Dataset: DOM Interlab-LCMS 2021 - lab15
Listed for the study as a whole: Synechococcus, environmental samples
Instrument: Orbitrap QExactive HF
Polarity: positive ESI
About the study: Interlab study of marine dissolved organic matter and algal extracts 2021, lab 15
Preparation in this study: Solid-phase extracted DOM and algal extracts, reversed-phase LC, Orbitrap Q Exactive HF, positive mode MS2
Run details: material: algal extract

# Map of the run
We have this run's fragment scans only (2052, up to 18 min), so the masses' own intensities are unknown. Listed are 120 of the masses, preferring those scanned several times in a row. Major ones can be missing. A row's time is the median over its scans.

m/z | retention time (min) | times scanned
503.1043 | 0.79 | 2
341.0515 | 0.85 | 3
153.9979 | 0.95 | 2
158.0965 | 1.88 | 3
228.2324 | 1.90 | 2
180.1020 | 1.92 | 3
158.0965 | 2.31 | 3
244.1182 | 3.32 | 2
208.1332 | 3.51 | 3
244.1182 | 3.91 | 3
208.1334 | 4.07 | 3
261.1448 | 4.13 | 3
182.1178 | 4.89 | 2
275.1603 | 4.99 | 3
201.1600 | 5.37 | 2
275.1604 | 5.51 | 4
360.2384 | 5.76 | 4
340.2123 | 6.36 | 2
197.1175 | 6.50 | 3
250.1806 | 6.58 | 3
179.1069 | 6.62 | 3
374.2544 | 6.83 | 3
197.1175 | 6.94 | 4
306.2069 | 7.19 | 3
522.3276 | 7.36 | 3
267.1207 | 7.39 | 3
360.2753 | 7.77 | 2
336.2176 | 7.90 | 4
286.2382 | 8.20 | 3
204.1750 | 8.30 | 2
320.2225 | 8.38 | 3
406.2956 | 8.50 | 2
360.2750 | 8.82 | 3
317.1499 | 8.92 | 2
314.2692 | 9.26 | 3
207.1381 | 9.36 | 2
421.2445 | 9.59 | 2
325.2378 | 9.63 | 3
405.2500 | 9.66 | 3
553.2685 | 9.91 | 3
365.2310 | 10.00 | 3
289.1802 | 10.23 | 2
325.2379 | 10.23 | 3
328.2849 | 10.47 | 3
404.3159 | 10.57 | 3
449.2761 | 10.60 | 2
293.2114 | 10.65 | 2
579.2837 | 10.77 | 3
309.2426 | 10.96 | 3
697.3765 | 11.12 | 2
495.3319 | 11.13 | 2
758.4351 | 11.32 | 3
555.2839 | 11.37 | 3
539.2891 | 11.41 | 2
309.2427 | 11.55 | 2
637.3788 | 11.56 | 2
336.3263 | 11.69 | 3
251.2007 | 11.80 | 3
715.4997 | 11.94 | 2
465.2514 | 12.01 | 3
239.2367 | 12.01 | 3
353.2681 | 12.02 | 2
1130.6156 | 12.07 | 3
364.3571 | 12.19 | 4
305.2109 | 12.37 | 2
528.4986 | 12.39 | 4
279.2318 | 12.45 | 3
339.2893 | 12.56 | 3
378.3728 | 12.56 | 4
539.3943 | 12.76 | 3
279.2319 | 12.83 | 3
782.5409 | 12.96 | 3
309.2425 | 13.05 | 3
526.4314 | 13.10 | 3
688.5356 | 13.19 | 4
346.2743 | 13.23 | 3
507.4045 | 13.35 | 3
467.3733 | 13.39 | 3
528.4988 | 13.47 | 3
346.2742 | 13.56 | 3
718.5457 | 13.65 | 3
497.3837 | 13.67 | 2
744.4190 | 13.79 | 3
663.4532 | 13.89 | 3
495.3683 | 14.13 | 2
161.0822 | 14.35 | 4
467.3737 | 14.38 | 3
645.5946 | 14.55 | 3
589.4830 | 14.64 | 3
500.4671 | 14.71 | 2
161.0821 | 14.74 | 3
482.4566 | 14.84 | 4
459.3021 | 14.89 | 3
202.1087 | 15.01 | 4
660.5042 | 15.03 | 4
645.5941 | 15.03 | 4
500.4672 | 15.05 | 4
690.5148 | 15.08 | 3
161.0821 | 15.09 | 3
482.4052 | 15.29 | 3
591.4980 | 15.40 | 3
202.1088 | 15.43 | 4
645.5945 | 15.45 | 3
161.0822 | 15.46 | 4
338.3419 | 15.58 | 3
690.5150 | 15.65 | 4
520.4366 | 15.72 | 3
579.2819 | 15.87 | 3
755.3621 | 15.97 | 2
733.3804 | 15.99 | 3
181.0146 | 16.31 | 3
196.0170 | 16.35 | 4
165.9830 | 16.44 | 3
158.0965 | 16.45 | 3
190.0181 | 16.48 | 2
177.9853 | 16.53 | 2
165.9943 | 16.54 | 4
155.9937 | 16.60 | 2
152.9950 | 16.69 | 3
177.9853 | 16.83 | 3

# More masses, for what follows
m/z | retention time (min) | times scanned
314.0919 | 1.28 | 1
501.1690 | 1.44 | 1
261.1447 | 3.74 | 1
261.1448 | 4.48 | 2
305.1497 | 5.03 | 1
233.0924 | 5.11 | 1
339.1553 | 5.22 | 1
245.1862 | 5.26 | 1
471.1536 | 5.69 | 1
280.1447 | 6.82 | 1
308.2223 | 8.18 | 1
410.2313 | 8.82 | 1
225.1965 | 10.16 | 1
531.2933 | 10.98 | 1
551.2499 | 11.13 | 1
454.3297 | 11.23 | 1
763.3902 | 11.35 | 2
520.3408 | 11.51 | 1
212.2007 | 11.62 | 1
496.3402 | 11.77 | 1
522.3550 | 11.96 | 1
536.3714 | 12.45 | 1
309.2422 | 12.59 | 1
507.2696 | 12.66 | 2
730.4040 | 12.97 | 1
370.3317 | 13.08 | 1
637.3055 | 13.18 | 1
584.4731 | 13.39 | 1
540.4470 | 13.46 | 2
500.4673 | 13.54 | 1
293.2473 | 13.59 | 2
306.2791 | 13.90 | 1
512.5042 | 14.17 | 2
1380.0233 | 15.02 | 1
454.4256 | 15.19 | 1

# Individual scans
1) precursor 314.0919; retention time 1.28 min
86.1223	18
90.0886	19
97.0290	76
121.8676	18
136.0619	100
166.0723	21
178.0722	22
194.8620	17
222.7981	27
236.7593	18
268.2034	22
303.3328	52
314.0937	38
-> [M+H]+ of C11H15N5O4S; a weak lead is 5'-Deoxy-5'-(methylsulfinyl)adenosine, C[S+]([O-])CC1OC(n2cnc3c(N)ncnc32)C(O)C1O or something close to it. (p = 0.60).
Candidates for C11H15N5O4S [M+H]+, with the chance of each: 38% 5'-Deoxy-5'-(methylsulfinyl)adenosine, C[S+]([O-])CC1OC(n2cnc3c(N)ncnc32)C(O)C1O; 4% COC1C(OS)C(CO)OC1n1cnc2c(N)ncnc21; 58% not listed
Assigned peaks: 97.0290: C5H5O2+; 136.0619: C5H6N5+; 166.0723: C6H8N5O+; 178.0722: C7H8N5O+; 314.0937: C11H16N5O4S+ (precursor)

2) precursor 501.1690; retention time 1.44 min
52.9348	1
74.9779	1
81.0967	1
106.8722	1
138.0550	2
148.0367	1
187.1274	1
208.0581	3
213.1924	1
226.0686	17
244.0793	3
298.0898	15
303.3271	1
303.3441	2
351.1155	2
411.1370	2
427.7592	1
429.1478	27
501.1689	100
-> Likely (NAG)(anNAM)-None, CC(=O)NC1C(OC2C3COC(O3)C(NC(C)=O)C2OC(C)C(=O)O)OC(CO)C(O)C1O (C19H30N2O12, [M+Na]+). (p = 0.77).
Candidates for C19H30N2O12 [M+Na]+, with the chance of each: 77% (NAG)(anNAM)-None, CC(=O)NC1C(OC2C3COC(O3)C(NC(C)=O)C2OC(C)C(=O)O)OC(CO)C(O)C1O; 23% not listed
Assigned peaks: 138.0550: C7H8NO2+; 148.0367: C6H7NNaO2+; 208.0581: C8H11NNaO4+; 226.0686: C8H13NNaO5+; 244.0793: C8H15NNaO6+; 298.0898: C11H17NNaO7+; 429.1478: C16H26N2NaO10+ loss of C3H4O2; 501.1689: C19H30N2NaO12+ (precursor)

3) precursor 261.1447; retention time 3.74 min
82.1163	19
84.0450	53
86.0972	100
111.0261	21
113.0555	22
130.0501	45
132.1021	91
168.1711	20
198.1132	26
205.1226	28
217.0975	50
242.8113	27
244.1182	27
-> Formula C11H20N2O5, ion [M+H]+. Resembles gamma-Glutamylleucine (CC(C)CC(NC(=O)CCC(N)C(=O)O)C(=O)O) but not peak for peak; possibly an isomer.
Assigned peaks: 84.0450: C4H6NO+; 86.0972: C5H12N+; 130.0501: C5H8NO3+; 132.1021: C6H14NO2+; 198.1132: C10H16NO3+ loss of CH5NO2; 244.1182: C11H18NO5+ loss of NH3

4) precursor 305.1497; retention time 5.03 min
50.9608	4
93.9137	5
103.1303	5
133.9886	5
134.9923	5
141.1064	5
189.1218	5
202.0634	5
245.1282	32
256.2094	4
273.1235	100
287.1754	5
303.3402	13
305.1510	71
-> Likely Tomaymycin, CC=C1CC2C(OC)Nc3cc(O)c(OC)cc3C(=O)N2C1 (C16H20N2O4, [M+H]+). (p = 0.70).
Candidates for C16H20N2O4 [M+H]+, with the chance of each: 70% Tomaymycin, CC=C1CC2C(OC)Nc3cc(O)c(OC)cc3C(=O)N2C1; 30% not listed
Assigned peaks: 273.1235: C15H17N2O3+ loss of CH4O; 305.1510: C16H21N2O4+ (precursor)

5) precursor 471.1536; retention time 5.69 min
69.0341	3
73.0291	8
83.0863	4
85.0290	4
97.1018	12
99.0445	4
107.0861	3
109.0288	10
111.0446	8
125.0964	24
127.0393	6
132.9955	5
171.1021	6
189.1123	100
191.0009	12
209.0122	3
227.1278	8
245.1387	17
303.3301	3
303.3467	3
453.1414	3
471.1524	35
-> Tentatively the lipid SQMG 9:1;O2 (C18H32O13S, [M+H-H2O]+). (p = 0.77).
Assigned peaks: 73.0291: C3H5O2+; 85.0290: C4H5O2+; 97.1018: C7H13+; 99.0445: C5H7O2+; 109.0288: C6H5O2+; 111.0446: C6H7O2+; 125.0964: C8H13O+; 127.0393: C6H7O3+; 132.9955: C4H5O3S+; 171.1021: C9H15O3+; 189.1123: C9H17O4+; 191.0009: C6H7O5S+; 227.1278: C12H19O4+; 245.1387: C12H21O5+; 471.1524: C18H31O12S+ (precursor)

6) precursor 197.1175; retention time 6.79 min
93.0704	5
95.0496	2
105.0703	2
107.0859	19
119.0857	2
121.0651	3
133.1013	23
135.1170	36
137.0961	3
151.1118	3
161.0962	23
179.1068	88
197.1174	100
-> [M+H]+ of Loliolide (C11H16O3); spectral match. C1=C2C(C)(C)CC(O)CC2(C)OC1=O. Class: Benzofurans.
Assigned peaks: 93.0704: C7H9+; 95.0496: C6H7O+; 105.0703: C8H9+ loss of C3H8O3; 107.0859: C8H11+ loss of C3H6O3; 119.0857: C9H11+ loss of C2H6O3; 121.0651: C8H9O+ loss of C3H8O2; 133.1013: C10H13+ loss of CH2O2 + H2O; 135.1170: C10H15+ loss of CH2O3; 137.0961: C9H13O+ loss of C2H4O2; 151.1118: C10H15O+ loss of CH2O2; 161.0962: C11H13O+ loss of 2 H2O; 179.1068: C11H15O2+ loss of H2O; 197.1174: C11H17O3+ (precursor)

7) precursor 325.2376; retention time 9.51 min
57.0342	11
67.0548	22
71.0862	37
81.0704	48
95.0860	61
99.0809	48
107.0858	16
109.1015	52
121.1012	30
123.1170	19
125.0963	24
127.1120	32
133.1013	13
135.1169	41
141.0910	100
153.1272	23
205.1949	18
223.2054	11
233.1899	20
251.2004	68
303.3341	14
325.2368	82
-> Tentatively the lipid MG 16:2;O (C19H34O5, [M+H-H2O]+). (p = 0.50).
Assigned peaks: 57.0342: C3H5O+; 67.0548: C5H7+; 71.0862: C5H11+; 81.0704: C6H9+; 95.0860: C7H11+; 99.0809: C6H11O+; 107.0858: C8H11+; 109.1015: C8H13+; 121.1012: C9H13+; 123.1170: C9H15+; 125.0963: C8H13O+; 127.1120: C8H15O+; 133.1013: C10H13+; 135.1169: C10H15+; 141.0910: C8H13O2+; 153.1272: C10H17O+; 205.1949: C15H25+; 223.2054: C15H27O+; 233.1899: C16H25O+ loss of C3H8O3; 325.2368: C19H33O4+ (precursor)

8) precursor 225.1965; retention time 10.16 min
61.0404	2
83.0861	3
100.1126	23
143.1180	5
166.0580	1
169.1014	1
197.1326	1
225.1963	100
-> Dicyclohexylurea, O=C(NC1CCCCC1)NC1CCCCC1; C13H24N2O, [M+H]+. No standard was run. (p = 0.97).
Candidates for C13H24N2O [M+H]+, with the chance of each: 97% Dicyclohexylurea, O=C(NC1CCCCC1)NC1CCCCC1; 3% not listed
Assigned peaks: 83.0861: C6H11+; 100.1126: C6H14N+; 143.1180: C7H15N2O+ loss of C6H10; 225.1963: C13H25N2O+ (precursor)

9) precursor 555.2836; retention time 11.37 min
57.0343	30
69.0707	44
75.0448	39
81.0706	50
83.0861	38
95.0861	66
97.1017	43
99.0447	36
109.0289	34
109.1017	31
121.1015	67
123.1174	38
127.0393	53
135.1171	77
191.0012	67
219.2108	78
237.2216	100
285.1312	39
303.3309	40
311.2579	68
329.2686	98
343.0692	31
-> Tentatively the lipid SQMG 16:1 (C25H46O11S, [M+H]+). (p = 0.58).
Assigned peaks: 57.0343: C3H5O+; 69.0707: C5H9+; 75.0448: C3H7O2+; 81.0706: C6H9+; 83.0861: C6H11+; 95.0861: C7H11+; 97.1017: C7H13+; 99.0447: C5H7O2+; 109.0289: C6H5O2+; 109.1017: C8H13+; 121.1015: C9H13+; 123.1174: C9H15+; 127.0393: C6H7O3+; 135.1171: C10H15+; 191.0012: C6H7O5S+; 219.2108: C16H27+; 237.2216: C16H29O+; 285.1312: C18H21OS+; 311.2579: C19H35O3+; 329.2686: C19H37O4+; 343.0692: C11H19O10S+

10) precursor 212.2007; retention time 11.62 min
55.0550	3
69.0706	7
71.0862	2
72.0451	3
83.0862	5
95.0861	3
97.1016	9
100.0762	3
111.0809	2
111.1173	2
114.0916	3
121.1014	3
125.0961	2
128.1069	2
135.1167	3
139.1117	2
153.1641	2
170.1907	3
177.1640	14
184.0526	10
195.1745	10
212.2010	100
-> Tentatively the lipid FA 13:1 amide (C13H25NO, [M+H]+). (p = 0.54).
Assigned peaks: 55.0550: C4H7+; 69.0706: C5H9+; 71.0862: C5H11+; 72.0451: C3H6NO+; 83.0862: C6H11+; 95.0861: C7H11+; 97.1016: C7H13+; 100.0762: C5H10NO+; 111.0809: C7H11O+; 111.1173: C8H15+; 114.0916: C6H12NO+ loss of C7H14; 125.0961: C8H13O+ loss of C5H13N; 128.1069: C7H14NO+ loss of C6H12; 135.1167: C10H15+; 139.1117: C9H15O+ loss of C4H11N; 153.1641: C11H21+ loss of C2H5NO; 170.1907: C11H24N+ loss of C2H2O; 177.1640: C13H21+ loss of H2O + NH3; 195.1745: C13H23O+ loss of NH3; 212.2010: C13H26NO+ (precursor)

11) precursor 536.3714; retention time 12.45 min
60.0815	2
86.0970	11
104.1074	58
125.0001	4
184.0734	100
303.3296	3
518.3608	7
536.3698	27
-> lysophosphatidylcholine; LPC 19:1; C27H54NO7P; [M+H]+.
Assigned peaks: 86.0970: C5H12N+; 104.1074: C5H14NO+; 184.0734: C5H15NO4P+; 518.3608: C27H53NO6P+ loss of H2O; 536.3698: C27H55NO7P+ (precursor)

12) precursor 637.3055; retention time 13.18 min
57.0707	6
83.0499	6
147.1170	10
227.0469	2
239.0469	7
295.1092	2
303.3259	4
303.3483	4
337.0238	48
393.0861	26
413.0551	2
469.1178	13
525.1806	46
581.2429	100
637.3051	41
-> [M+H]+ of C33H50O8P2; best candidate, uncertain: CC(C)(C)c1ccc(OP2(=O)OCC3(CO2)COP(=O)(Oc2ccc(C(C)(C)C)cc2C(C)(C)C)OC3)c(C(C)(C)C)c1. (p = 0.65).
Candidates for C33H50O8P2 [M+H]+, with the chance of each: 65% CC(C)(C)c1ccc(OP2(=O)OCC3(CO2)COP(=O)(Oc2ccc(C(C)(C)C)cc2C(C)(C)C)OC3)c(C(C)(C)C)c1; 35% not listed
Assigned peaks: 57.0707: C4H9+; 83.0499: C5H7O+; 147.1170: C11H15+; 239.0469: C11H12O4P+; 337.0238: C11H15O8P2+; 393.0861: C15H23O8P2+; 469.1178: C21H27O8P2+; 525.1806: C25H35O8P2+; 581.2429: C29H43O8P2+ loss of C4H8; 637.3051: C33H51O8P2+ (precursor)

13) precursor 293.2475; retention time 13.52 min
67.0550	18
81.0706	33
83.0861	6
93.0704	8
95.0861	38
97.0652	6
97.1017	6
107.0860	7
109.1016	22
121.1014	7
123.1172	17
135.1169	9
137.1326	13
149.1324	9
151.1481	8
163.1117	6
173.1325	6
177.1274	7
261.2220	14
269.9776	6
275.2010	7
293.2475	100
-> Tentatively the lipid FA 18:3 methyl ester (C19H32O2, [M+H]+). (p = 0.82).
Assigned peaks: 67.0550: C5H7+; 81.0706: C6H9+; 83.0861: C6H11+; 93.0704: C7H9+; 95.0861: C7H11+; 97.0652: C6H9O+; 97.1017: C7H13+; 107.0860: C8H11+; 109.1016: C8H13+; 121.1014: C9H13+; 123.1172: C9H15+; 135.1169: C10H15+; 137.1326: C10H17+; 149.1324: C11H17+; 151.1481: C11H19+; 163.1117: C11H15O+; 177.1274: C12H17O+; 261.2220: C18H29O+ loss of CH4O; 293.2475: C19H33O2+ (precursor)

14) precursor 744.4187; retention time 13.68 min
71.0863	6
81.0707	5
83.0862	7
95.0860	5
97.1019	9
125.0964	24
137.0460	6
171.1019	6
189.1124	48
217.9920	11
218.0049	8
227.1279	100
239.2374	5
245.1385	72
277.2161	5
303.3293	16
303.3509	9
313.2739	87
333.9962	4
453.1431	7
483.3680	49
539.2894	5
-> Tentatively the lipid SQDG 25:1;O2 (C34H62O14S, [M+NH4]+). (p = 0.88).
Assigned peaks: 71.0863: C5H11+; 81.0707: C6H9+; 83.0862: C6H11+; 95.0860: C7H11+; 97.1019: C7H13+; 125.0964: C8H13O+; 171.1019: C9H15O3+; 189.1124: C9H17O4+; 227.1279: C12H19O4+; 239.2374: C16H31O+; 245.1385: C12H21O5+; 277.2161: C18H29O2+; 313.2739: C19H37O3+; 539.2894: C25H47O10S+

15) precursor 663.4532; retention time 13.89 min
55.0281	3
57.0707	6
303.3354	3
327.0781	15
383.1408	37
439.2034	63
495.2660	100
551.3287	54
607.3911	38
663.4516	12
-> Tris(2,4-di-tert-butylphenyl)phosphate, C42H63O4P, [M+H]+, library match (level 2). SMILES CC(C)(C)c1ccc(OP(=O)(Oc2ccc(C(C)(C)C)cc2C(C)(C)C)Oc2ccc(C(C)(C)C)cc2C(C)(C)C)c(C(C)(C)C)c1. (Organic acids and derivatives / Organic phosphoric acids and derivatives).
Assigned peaks: 383.1408: C22H24O4P+; 439.2034: C26H32O4P+; 495.2660: C30H40O4P+; 551.3287: C34H48O4P+; 607.3911: C38H56O4P+ loss of C4H8; 663.4516: C42H64O4P+ (precursor)

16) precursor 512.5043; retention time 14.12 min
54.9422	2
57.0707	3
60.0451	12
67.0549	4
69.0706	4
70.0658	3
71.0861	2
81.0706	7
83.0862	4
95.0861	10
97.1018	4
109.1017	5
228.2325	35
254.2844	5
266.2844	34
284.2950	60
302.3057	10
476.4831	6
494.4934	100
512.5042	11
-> C32H65NO3, seen as [M+H]+: Cer 32:0;O2. (ceramide).
Assigned peaks: 95.0861: C7H11+; 97.1018: C7H13+; 109.1017: C8H13+; 228.2325: C14H30NO+; 254.2844: C17H36N+; 266.2844: C18H36N+; 284.2950: C18H38NO+; 302.3057: C18H40NO2+; 476.4831: C32H62NO+ loss of 2 H2O; 494.4934: C32H64NO2+ loss of H2O; 512.5042: C32H66NO3+ (precursor)

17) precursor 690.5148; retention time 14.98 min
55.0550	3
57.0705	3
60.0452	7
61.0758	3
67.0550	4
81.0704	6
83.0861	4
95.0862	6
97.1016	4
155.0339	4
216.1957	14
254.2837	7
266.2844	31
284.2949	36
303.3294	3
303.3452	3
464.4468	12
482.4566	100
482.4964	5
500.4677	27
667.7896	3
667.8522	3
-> Likely the lipid HexCer 31:1;O4 (C37H71NO10, [M+H]+). (p = 0.80).
Assigned peaks: 60.0452: C2H6NO+; 81.0704: C6H9+; 83.0861: C6H11+; 95.0862: C7H11+; 97.1016: C7H13+; 155.0339: C7H7O4+; 216.1957: C12H26NO2+; 266.2844: C18H36N+; 284.2949: C18H38NO+; 464.4468: C30H58NO2+; 482.4566: C30H60NO3+; 482.4964: C31H64NO2+; 500.4677: C30H62NO4+

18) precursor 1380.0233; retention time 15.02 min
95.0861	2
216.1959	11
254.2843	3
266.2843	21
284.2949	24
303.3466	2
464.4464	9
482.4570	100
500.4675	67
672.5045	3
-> Elutes with scan 17, and together they fit one molecule, C37H71NO10, as [M+H]+ there and [2M+H]+ here. Tentatively the lipid HexCer 31:1;O4 (C37H71NO10, [2M+H]+). Another ion of the same compound would help confirm this. (p = 0.70).
Assigned peaks: 216.1959: C12H26NO2+; 266.2843: C18H36N+; 284.2949: C18H38NO+; 464.4464: C30H58NO2+; 482.4570: C30H60NO3+; 500.4675: C30H62NO4+

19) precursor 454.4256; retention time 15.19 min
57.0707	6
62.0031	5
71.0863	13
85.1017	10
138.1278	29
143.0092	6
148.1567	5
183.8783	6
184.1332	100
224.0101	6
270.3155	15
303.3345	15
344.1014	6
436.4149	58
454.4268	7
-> Likely 10-(octadecylamino)-10-oxodecanoic acid, CCCCCCCCCCCCCCCCCCNC(=O)CCCCCCCCC(=O)O or a close isomer (C28H55NO3, [M+H]+). (p = 0.72). Class: Fatty Acyls.
Assigned peaks: 57.0707: C4H9+; 62.0031: C4N+; 71.0863: C5H11+; 85.1017: C6H13+; 138.1278: C9H16N+; 184.1332: C10H18NO2+; 270.3155: C18H40N+; 436.4149: C28H54NO2+ loss of H2O; 454.4268: C28H56NO3+ (precursor)

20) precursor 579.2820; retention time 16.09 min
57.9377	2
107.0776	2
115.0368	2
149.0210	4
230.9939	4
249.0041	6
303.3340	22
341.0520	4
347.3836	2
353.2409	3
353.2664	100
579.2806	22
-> Likely the lipid SQMG 16:0 (C25H48O11S, [M+Na]+). (p = 0.86).
Assigned peaks: 341.0520: C9H18NaO10S+; 353.2664: C19H38NaO4+; 579.2806: C25H48NaO11S+ (precursor)

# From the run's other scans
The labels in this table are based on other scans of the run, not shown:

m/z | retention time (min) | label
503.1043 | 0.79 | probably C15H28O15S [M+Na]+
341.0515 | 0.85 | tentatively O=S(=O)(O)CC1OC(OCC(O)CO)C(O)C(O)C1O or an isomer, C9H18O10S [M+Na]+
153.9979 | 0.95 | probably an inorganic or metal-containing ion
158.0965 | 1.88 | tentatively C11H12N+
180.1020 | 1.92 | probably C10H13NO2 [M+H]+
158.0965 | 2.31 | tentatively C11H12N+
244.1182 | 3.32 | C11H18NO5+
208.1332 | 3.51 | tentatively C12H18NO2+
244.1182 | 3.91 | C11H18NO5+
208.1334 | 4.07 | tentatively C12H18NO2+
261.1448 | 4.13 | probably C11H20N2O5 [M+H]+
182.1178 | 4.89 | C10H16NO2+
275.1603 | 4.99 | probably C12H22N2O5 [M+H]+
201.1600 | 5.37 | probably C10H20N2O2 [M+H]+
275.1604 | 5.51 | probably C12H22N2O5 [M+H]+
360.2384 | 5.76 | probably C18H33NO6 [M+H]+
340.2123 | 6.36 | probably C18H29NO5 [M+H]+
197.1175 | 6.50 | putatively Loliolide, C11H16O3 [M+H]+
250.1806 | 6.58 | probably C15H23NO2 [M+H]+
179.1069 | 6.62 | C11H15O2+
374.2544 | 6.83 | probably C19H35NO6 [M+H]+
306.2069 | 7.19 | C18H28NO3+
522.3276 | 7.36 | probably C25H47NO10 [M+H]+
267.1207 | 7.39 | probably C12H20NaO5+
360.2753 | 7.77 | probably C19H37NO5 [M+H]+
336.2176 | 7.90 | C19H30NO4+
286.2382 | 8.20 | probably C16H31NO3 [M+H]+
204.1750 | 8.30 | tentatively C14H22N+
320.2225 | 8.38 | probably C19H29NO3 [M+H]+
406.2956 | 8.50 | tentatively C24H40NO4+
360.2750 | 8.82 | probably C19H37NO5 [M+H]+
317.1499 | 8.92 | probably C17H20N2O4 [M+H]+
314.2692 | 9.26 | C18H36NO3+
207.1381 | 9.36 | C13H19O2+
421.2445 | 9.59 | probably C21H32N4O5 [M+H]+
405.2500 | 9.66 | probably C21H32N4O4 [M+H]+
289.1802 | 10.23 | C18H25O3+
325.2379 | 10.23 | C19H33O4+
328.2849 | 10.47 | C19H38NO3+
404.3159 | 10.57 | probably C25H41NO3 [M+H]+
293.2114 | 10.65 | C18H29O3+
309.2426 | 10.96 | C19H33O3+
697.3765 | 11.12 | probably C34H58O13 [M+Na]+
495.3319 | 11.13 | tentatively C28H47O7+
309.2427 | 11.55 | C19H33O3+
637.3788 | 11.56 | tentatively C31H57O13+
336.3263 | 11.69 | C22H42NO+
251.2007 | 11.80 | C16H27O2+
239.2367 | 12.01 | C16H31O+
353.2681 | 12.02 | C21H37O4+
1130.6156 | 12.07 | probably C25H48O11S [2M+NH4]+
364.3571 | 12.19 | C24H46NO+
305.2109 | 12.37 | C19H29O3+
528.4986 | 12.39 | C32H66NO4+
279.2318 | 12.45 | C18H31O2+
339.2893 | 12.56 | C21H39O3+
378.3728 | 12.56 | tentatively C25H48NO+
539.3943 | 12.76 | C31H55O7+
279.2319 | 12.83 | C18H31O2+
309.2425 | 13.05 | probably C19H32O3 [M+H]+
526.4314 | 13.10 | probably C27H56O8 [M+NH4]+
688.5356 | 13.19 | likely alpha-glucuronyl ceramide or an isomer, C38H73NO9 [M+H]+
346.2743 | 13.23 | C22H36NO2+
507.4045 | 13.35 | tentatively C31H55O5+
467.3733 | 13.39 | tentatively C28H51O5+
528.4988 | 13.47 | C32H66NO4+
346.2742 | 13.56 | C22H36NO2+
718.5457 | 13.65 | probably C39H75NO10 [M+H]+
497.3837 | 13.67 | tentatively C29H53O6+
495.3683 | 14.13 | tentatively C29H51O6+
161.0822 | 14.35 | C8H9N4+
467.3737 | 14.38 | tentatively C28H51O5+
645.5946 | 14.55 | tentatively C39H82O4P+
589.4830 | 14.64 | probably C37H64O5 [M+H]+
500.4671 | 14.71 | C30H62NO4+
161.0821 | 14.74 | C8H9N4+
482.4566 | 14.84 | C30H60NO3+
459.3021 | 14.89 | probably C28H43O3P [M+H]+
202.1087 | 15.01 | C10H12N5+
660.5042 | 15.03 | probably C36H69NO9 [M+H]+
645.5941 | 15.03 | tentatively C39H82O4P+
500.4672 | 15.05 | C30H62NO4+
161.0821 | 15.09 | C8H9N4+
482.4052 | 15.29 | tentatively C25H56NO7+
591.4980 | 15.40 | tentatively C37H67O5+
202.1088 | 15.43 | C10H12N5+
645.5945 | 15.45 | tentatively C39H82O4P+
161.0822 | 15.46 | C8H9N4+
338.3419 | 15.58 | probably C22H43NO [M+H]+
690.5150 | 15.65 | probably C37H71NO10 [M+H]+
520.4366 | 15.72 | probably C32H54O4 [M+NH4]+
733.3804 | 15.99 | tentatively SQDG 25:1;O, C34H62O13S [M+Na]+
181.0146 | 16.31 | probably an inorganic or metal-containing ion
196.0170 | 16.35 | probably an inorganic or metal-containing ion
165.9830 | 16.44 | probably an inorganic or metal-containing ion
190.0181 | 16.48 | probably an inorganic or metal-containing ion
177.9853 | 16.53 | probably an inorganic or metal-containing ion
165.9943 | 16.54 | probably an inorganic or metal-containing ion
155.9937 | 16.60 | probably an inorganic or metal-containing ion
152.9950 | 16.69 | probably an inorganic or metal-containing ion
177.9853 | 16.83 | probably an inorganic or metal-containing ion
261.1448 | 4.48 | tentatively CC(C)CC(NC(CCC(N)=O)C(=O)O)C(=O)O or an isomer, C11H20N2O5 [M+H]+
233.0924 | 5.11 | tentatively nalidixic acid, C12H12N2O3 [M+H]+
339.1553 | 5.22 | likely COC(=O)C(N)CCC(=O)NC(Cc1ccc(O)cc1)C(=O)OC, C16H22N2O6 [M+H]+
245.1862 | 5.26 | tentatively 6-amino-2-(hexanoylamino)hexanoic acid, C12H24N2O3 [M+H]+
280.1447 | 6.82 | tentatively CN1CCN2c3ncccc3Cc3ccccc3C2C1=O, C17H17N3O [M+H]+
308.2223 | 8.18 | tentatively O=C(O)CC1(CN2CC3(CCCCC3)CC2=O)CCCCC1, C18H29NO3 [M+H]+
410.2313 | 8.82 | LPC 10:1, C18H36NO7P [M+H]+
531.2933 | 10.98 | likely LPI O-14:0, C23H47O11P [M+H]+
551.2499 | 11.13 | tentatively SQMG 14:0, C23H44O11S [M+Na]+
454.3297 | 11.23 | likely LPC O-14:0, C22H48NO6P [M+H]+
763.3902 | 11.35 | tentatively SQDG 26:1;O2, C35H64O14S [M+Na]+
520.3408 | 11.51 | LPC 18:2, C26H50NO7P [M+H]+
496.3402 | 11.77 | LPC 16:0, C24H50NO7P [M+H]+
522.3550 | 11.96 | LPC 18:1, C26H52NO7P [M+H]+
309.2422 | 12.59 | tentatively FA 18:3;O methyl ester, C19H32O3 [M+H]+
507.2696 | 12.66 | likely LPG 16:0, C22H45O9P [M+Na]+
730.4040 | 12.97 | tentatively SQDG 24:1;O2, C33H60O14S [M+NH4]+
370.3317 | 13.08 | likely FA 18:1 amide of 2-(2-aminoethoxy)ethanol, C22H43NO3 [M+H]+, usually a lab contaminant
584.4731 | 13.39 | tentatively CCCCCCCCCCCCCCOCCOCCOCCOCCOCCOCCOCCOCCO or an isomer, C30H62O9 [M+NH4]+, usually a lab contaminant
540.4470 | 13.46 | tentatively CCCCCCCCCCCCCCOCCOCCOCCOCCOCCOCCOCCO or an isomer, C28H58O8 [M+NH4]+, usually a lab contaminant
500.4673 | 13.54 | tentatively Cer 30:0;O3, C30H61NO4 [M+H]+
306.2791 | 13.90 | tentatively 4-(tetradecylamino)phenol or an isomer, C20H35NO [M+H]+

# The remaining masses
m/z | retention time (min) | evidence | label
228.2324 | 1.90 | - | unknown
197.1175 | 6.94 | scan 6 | putatively Loliolide, C11H16O3 [M+H]+
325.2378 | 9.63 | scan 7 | tentatively MG 16:2;O, C19H34O5 [M+H-H2O]+
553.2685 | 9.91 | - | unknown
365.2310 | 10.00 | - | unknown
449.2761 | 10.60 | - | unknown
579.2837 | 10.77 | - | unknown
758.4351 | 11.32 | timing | probably [M+NH4]+ of the molecule that gives 763.3902 (tentatively SQDG 26:1;O2)
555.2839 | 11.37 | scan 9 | tentatively SQMG 16:1, C25H46O11S [M+H]+
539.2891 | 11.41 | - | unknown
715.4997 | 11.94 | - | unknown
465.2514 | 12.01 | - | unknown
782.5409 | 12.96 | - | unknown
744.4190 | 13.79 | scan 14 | tentatively SQDG 25:1;O2, C34H62O14S [M+NH4]+
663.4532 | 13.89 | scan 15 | putatively Tris(2,4-di-tert-butylphenyl)phosphate, C42H63O4P [M+H]+, usually a lab contaminant
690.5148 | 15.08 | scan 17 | likely HexCer 31:1;O4, C37H71NO10 [M+H]+
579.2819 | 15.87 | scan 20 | likely SQMG 16:0, C25H48O11S [M+Na]+
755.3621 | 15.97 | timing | probably [M+2Na-H]+ of the molecule that gives 733.3804 (tentatively SQDG 25:1;O)
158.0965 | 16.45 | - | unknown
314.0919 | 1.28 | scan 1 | tentatively 5'-Deoxy-5'-(methylsulfinyl)adenosine or an isomer, C11H15N5O4S [M+H]+
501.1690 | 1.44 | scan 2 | likely (NAG)(anNAM)-None, C19H30N2O12 [M+Na]+
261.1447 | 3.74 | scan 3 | tentatively gamma-Glutamylleucine or an isomer, C11H20N2O5 [M+H]+
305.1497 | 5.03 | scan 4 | likely Tomaymycin, C16H20N2O4 [M+H]+
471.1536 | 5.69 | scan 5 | tentatively SQMG 9:1;O2, C18H32O13S [M+H-H2O]+
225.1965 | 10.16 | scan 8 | Dicyclohexylurea, C13H24N2O [M+H]+, usually a lab contaminant
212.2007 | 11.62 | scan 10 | tentatively FA 13:1 amide, C13H25NO [M+H]+
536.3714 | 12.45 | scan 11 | LPC 19:1, C27H54NO7P [M+H]+
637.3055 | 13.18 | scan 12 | tentatively CC(C)(C)c1ccc(OP2(=O)OCC3(CO2)COP(=O)(Oc2ccc(C(C)(C)C)cc2C(C)(C)C)OC3)c(C(C)(C)C)c1, C33H50O8P2 [M+H]+, usually a lab contaminant
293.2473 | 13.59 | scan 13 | tentatively FA 18:3 methyl ester, C19H32O2 [M+H]+
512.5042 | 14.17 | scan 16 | putatively Cer 32:0;O2, C32H65NO3 [M+H]+
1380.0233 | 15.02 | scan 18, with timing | probably [2M+H]+ of the molecule that gives 690.5148 (likely HexCer 31:1;O4)
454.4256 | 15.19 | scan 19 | likely 10-(octadecylamino)-10-oxodecanoic acid or an isomer, C28H55NO3 [M+H]+, usually a lab contaminant

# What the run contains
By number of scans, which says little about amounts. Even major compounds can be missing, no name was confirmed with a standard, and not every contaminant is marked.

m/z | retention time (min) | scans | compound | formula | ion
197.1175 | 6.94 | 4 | putatively Loliolide | C11H16O3 | [M+H]+
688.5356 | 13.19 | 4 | likely alpha-glucuronyl ceramide or an isomer | C38H73NO9 | [M+H]+
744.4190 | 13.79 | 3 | tentatively SQDG 25:1;O2 | C34H62O14S | [M+NH4]+
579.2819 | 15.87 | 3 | likely SQMG 16:0 | C25H48O11S | [M+Na]+
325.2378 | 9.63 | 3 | tentatively MG 16:2;O | C19H34O5 | [M+H-H2O]+
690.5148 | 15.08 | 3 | likely HexCer 31:1;O4 | C37H71NO10 | [M+H]+
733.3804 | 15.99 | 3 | tentatively SQDG 25:1;O | C34H62O13S | [M+Na]+
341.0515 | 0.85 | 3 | tentatively O=S(=O)(O)CC1OC(OCC(O)CO)C(O)C(O)C1O or an isomer | C9H18O10S | [M+Na]+
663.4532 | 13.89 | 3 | putatively Tris(2,4-di-tert-butylphenyl)phosphate, usually a lab contaminant | C42H63O4P | [M+H]+
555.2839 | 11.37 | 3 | tentatively SQMG 16:1 | C25H46O11S | [M+H]+
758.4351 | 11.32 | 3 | tentatively SQDG 26:1;O2 | C35H64O14S | probably [M+NH4]+
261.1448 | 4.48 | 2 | tentatively CC(C)CC(NC(CCC(N)=O)C(=O)O)C(=O)O or an isomer | C11H20N2O5 | [M+H]+
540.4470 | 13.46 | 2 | tentatively CCCCCCCCCCCCCCOCCOCCOCCOCCOCCOCCOCCO or an isomer, usually a lab contaminant | C28H58O8 | [M+NH4]+
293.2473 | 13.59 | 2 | tentatively FA 18:3 methyl ester | C19H32O2 | [M+H]+
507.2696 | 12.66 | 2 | likely LPG 16:0 | C22H45O9P | [M+Na]+
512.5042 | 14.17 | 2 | putatively Cer 32:0;O2 | C32H65NO3 | [M+H]+
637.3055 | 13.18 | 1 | tentatively CC(C)(C)c1ccc(OP2(=O)OCC3(CO2)COP(=O)(Oc2ccc(C(C)(C)C)cc2C(C)(C)C)OC3)c(C(C)(C)C)c1, usually a lab contaminant | C33H50O8P2 | [M+H]+
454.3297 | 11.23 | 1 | likely LPC O-14:0 | C22H48NO6P | [M+H]+
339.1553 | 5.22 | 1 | likely COC(=O)C(N)CCC(=O)NC(Cc1ccc(O)cc1)C(=O)OC | C16H22N2O6 | [M+H]+
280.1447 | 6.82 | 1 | tentatively CN1CCN2c3ncccc3Cc3ccccc3C2C1=O | C17H17N3O | [M+H]+
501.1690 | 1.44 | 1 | likely (NAG)(anNAM)-None | C19H30N2O12 | [M+Na]+
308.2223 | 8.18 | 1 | tentatively O=C(O)CC1(CN2CC3(CCCCC3)CC2=O)CCCCC1 | C18H29NO3 | [M+H]+
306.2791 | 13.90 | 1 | tentatively 4-(tetradecylamino)phenol or an isomer | C20H35NO | [M+H]+
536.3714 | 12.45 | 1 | LPC 19:1 | C27H54NO7P | [M+H]+
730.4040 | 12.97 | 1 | tentatively SQDG 24:1;O2 | C33H60O14S | [M+NH4]+
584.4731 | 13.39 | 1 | tentatively CCCCCCCCCCCCCCOCCOCCOCCOCCOCCOCCOCCOCCO or an isomer, usually a lab contaminant | C30H62O9 | [M+NH4]+
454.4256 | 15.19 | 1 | likely 10-(octadecylamino)-10-oxodecanoic acid or an isomer, usually a lab contaminant | C28H55NO3 | [M+H]+
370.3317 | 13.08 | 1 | likely FA 18:1 amide of 2-(2-aminoethoxy)ethanol, usually a lab contaminant | C22H43NO3 | [M+H]+
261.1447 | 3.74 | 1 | tentatively gamma-Glutamylleucine or an isomer | C11H20N2O5 | [M+H]+
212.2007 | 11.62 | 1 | tentatively FA 13:1 amide | C13H25NO | [M+H]+
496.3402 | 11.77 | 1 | LPC 16:0 | C24H50NO7P | [M+H]+
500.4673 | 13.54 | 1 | tentatively Cer 30:0;O3 | C30H61NO4 | [M+H]+
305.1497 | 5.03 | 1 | likely Tomaymycin | C16H20N2O4 | [M+H]+
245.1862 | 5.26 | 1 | tentatively 6-amino-2-(hexanoylamino)hexanoic acid | C12H24N2O3 | [M+H]+
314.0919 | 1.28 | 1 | tentatively 5'-Deoxy-5'-(methylsulfinyl)adenosine or an isomer | C11H15N5O4S | [M+H]+
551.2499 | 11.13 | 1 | tentatively SQMG 14:0 | C23H44O11S | [M+Na]+
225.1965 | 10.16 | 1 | Dicyclohexylurea, usually a lab contaminant | C13H24N2O | [M+H]+
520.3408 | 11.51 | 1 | LPC 18:2 | C26H50NO7P | [M+H]+
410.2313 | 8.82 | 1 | LPC 10:1 | C18H36NO7P | [M+H]+
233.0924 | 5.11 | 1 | tentatively nalidixic acid | C12H12N2O3 | [M+H]+
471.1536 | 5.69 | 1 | tentatively SQMG 9:1;O2 | C18H32O13S | [M+H-H2O]+
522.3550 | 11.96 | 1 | LPC 18:1 | C26H52NO7P | [M+H]+
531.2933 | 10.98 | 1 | likely LPI O-14:0 | C23H47O11P | [M+H]+
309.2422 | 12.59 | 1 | tentatively FA 18:3;O methyl ester | C19H32O3 | [M+H]+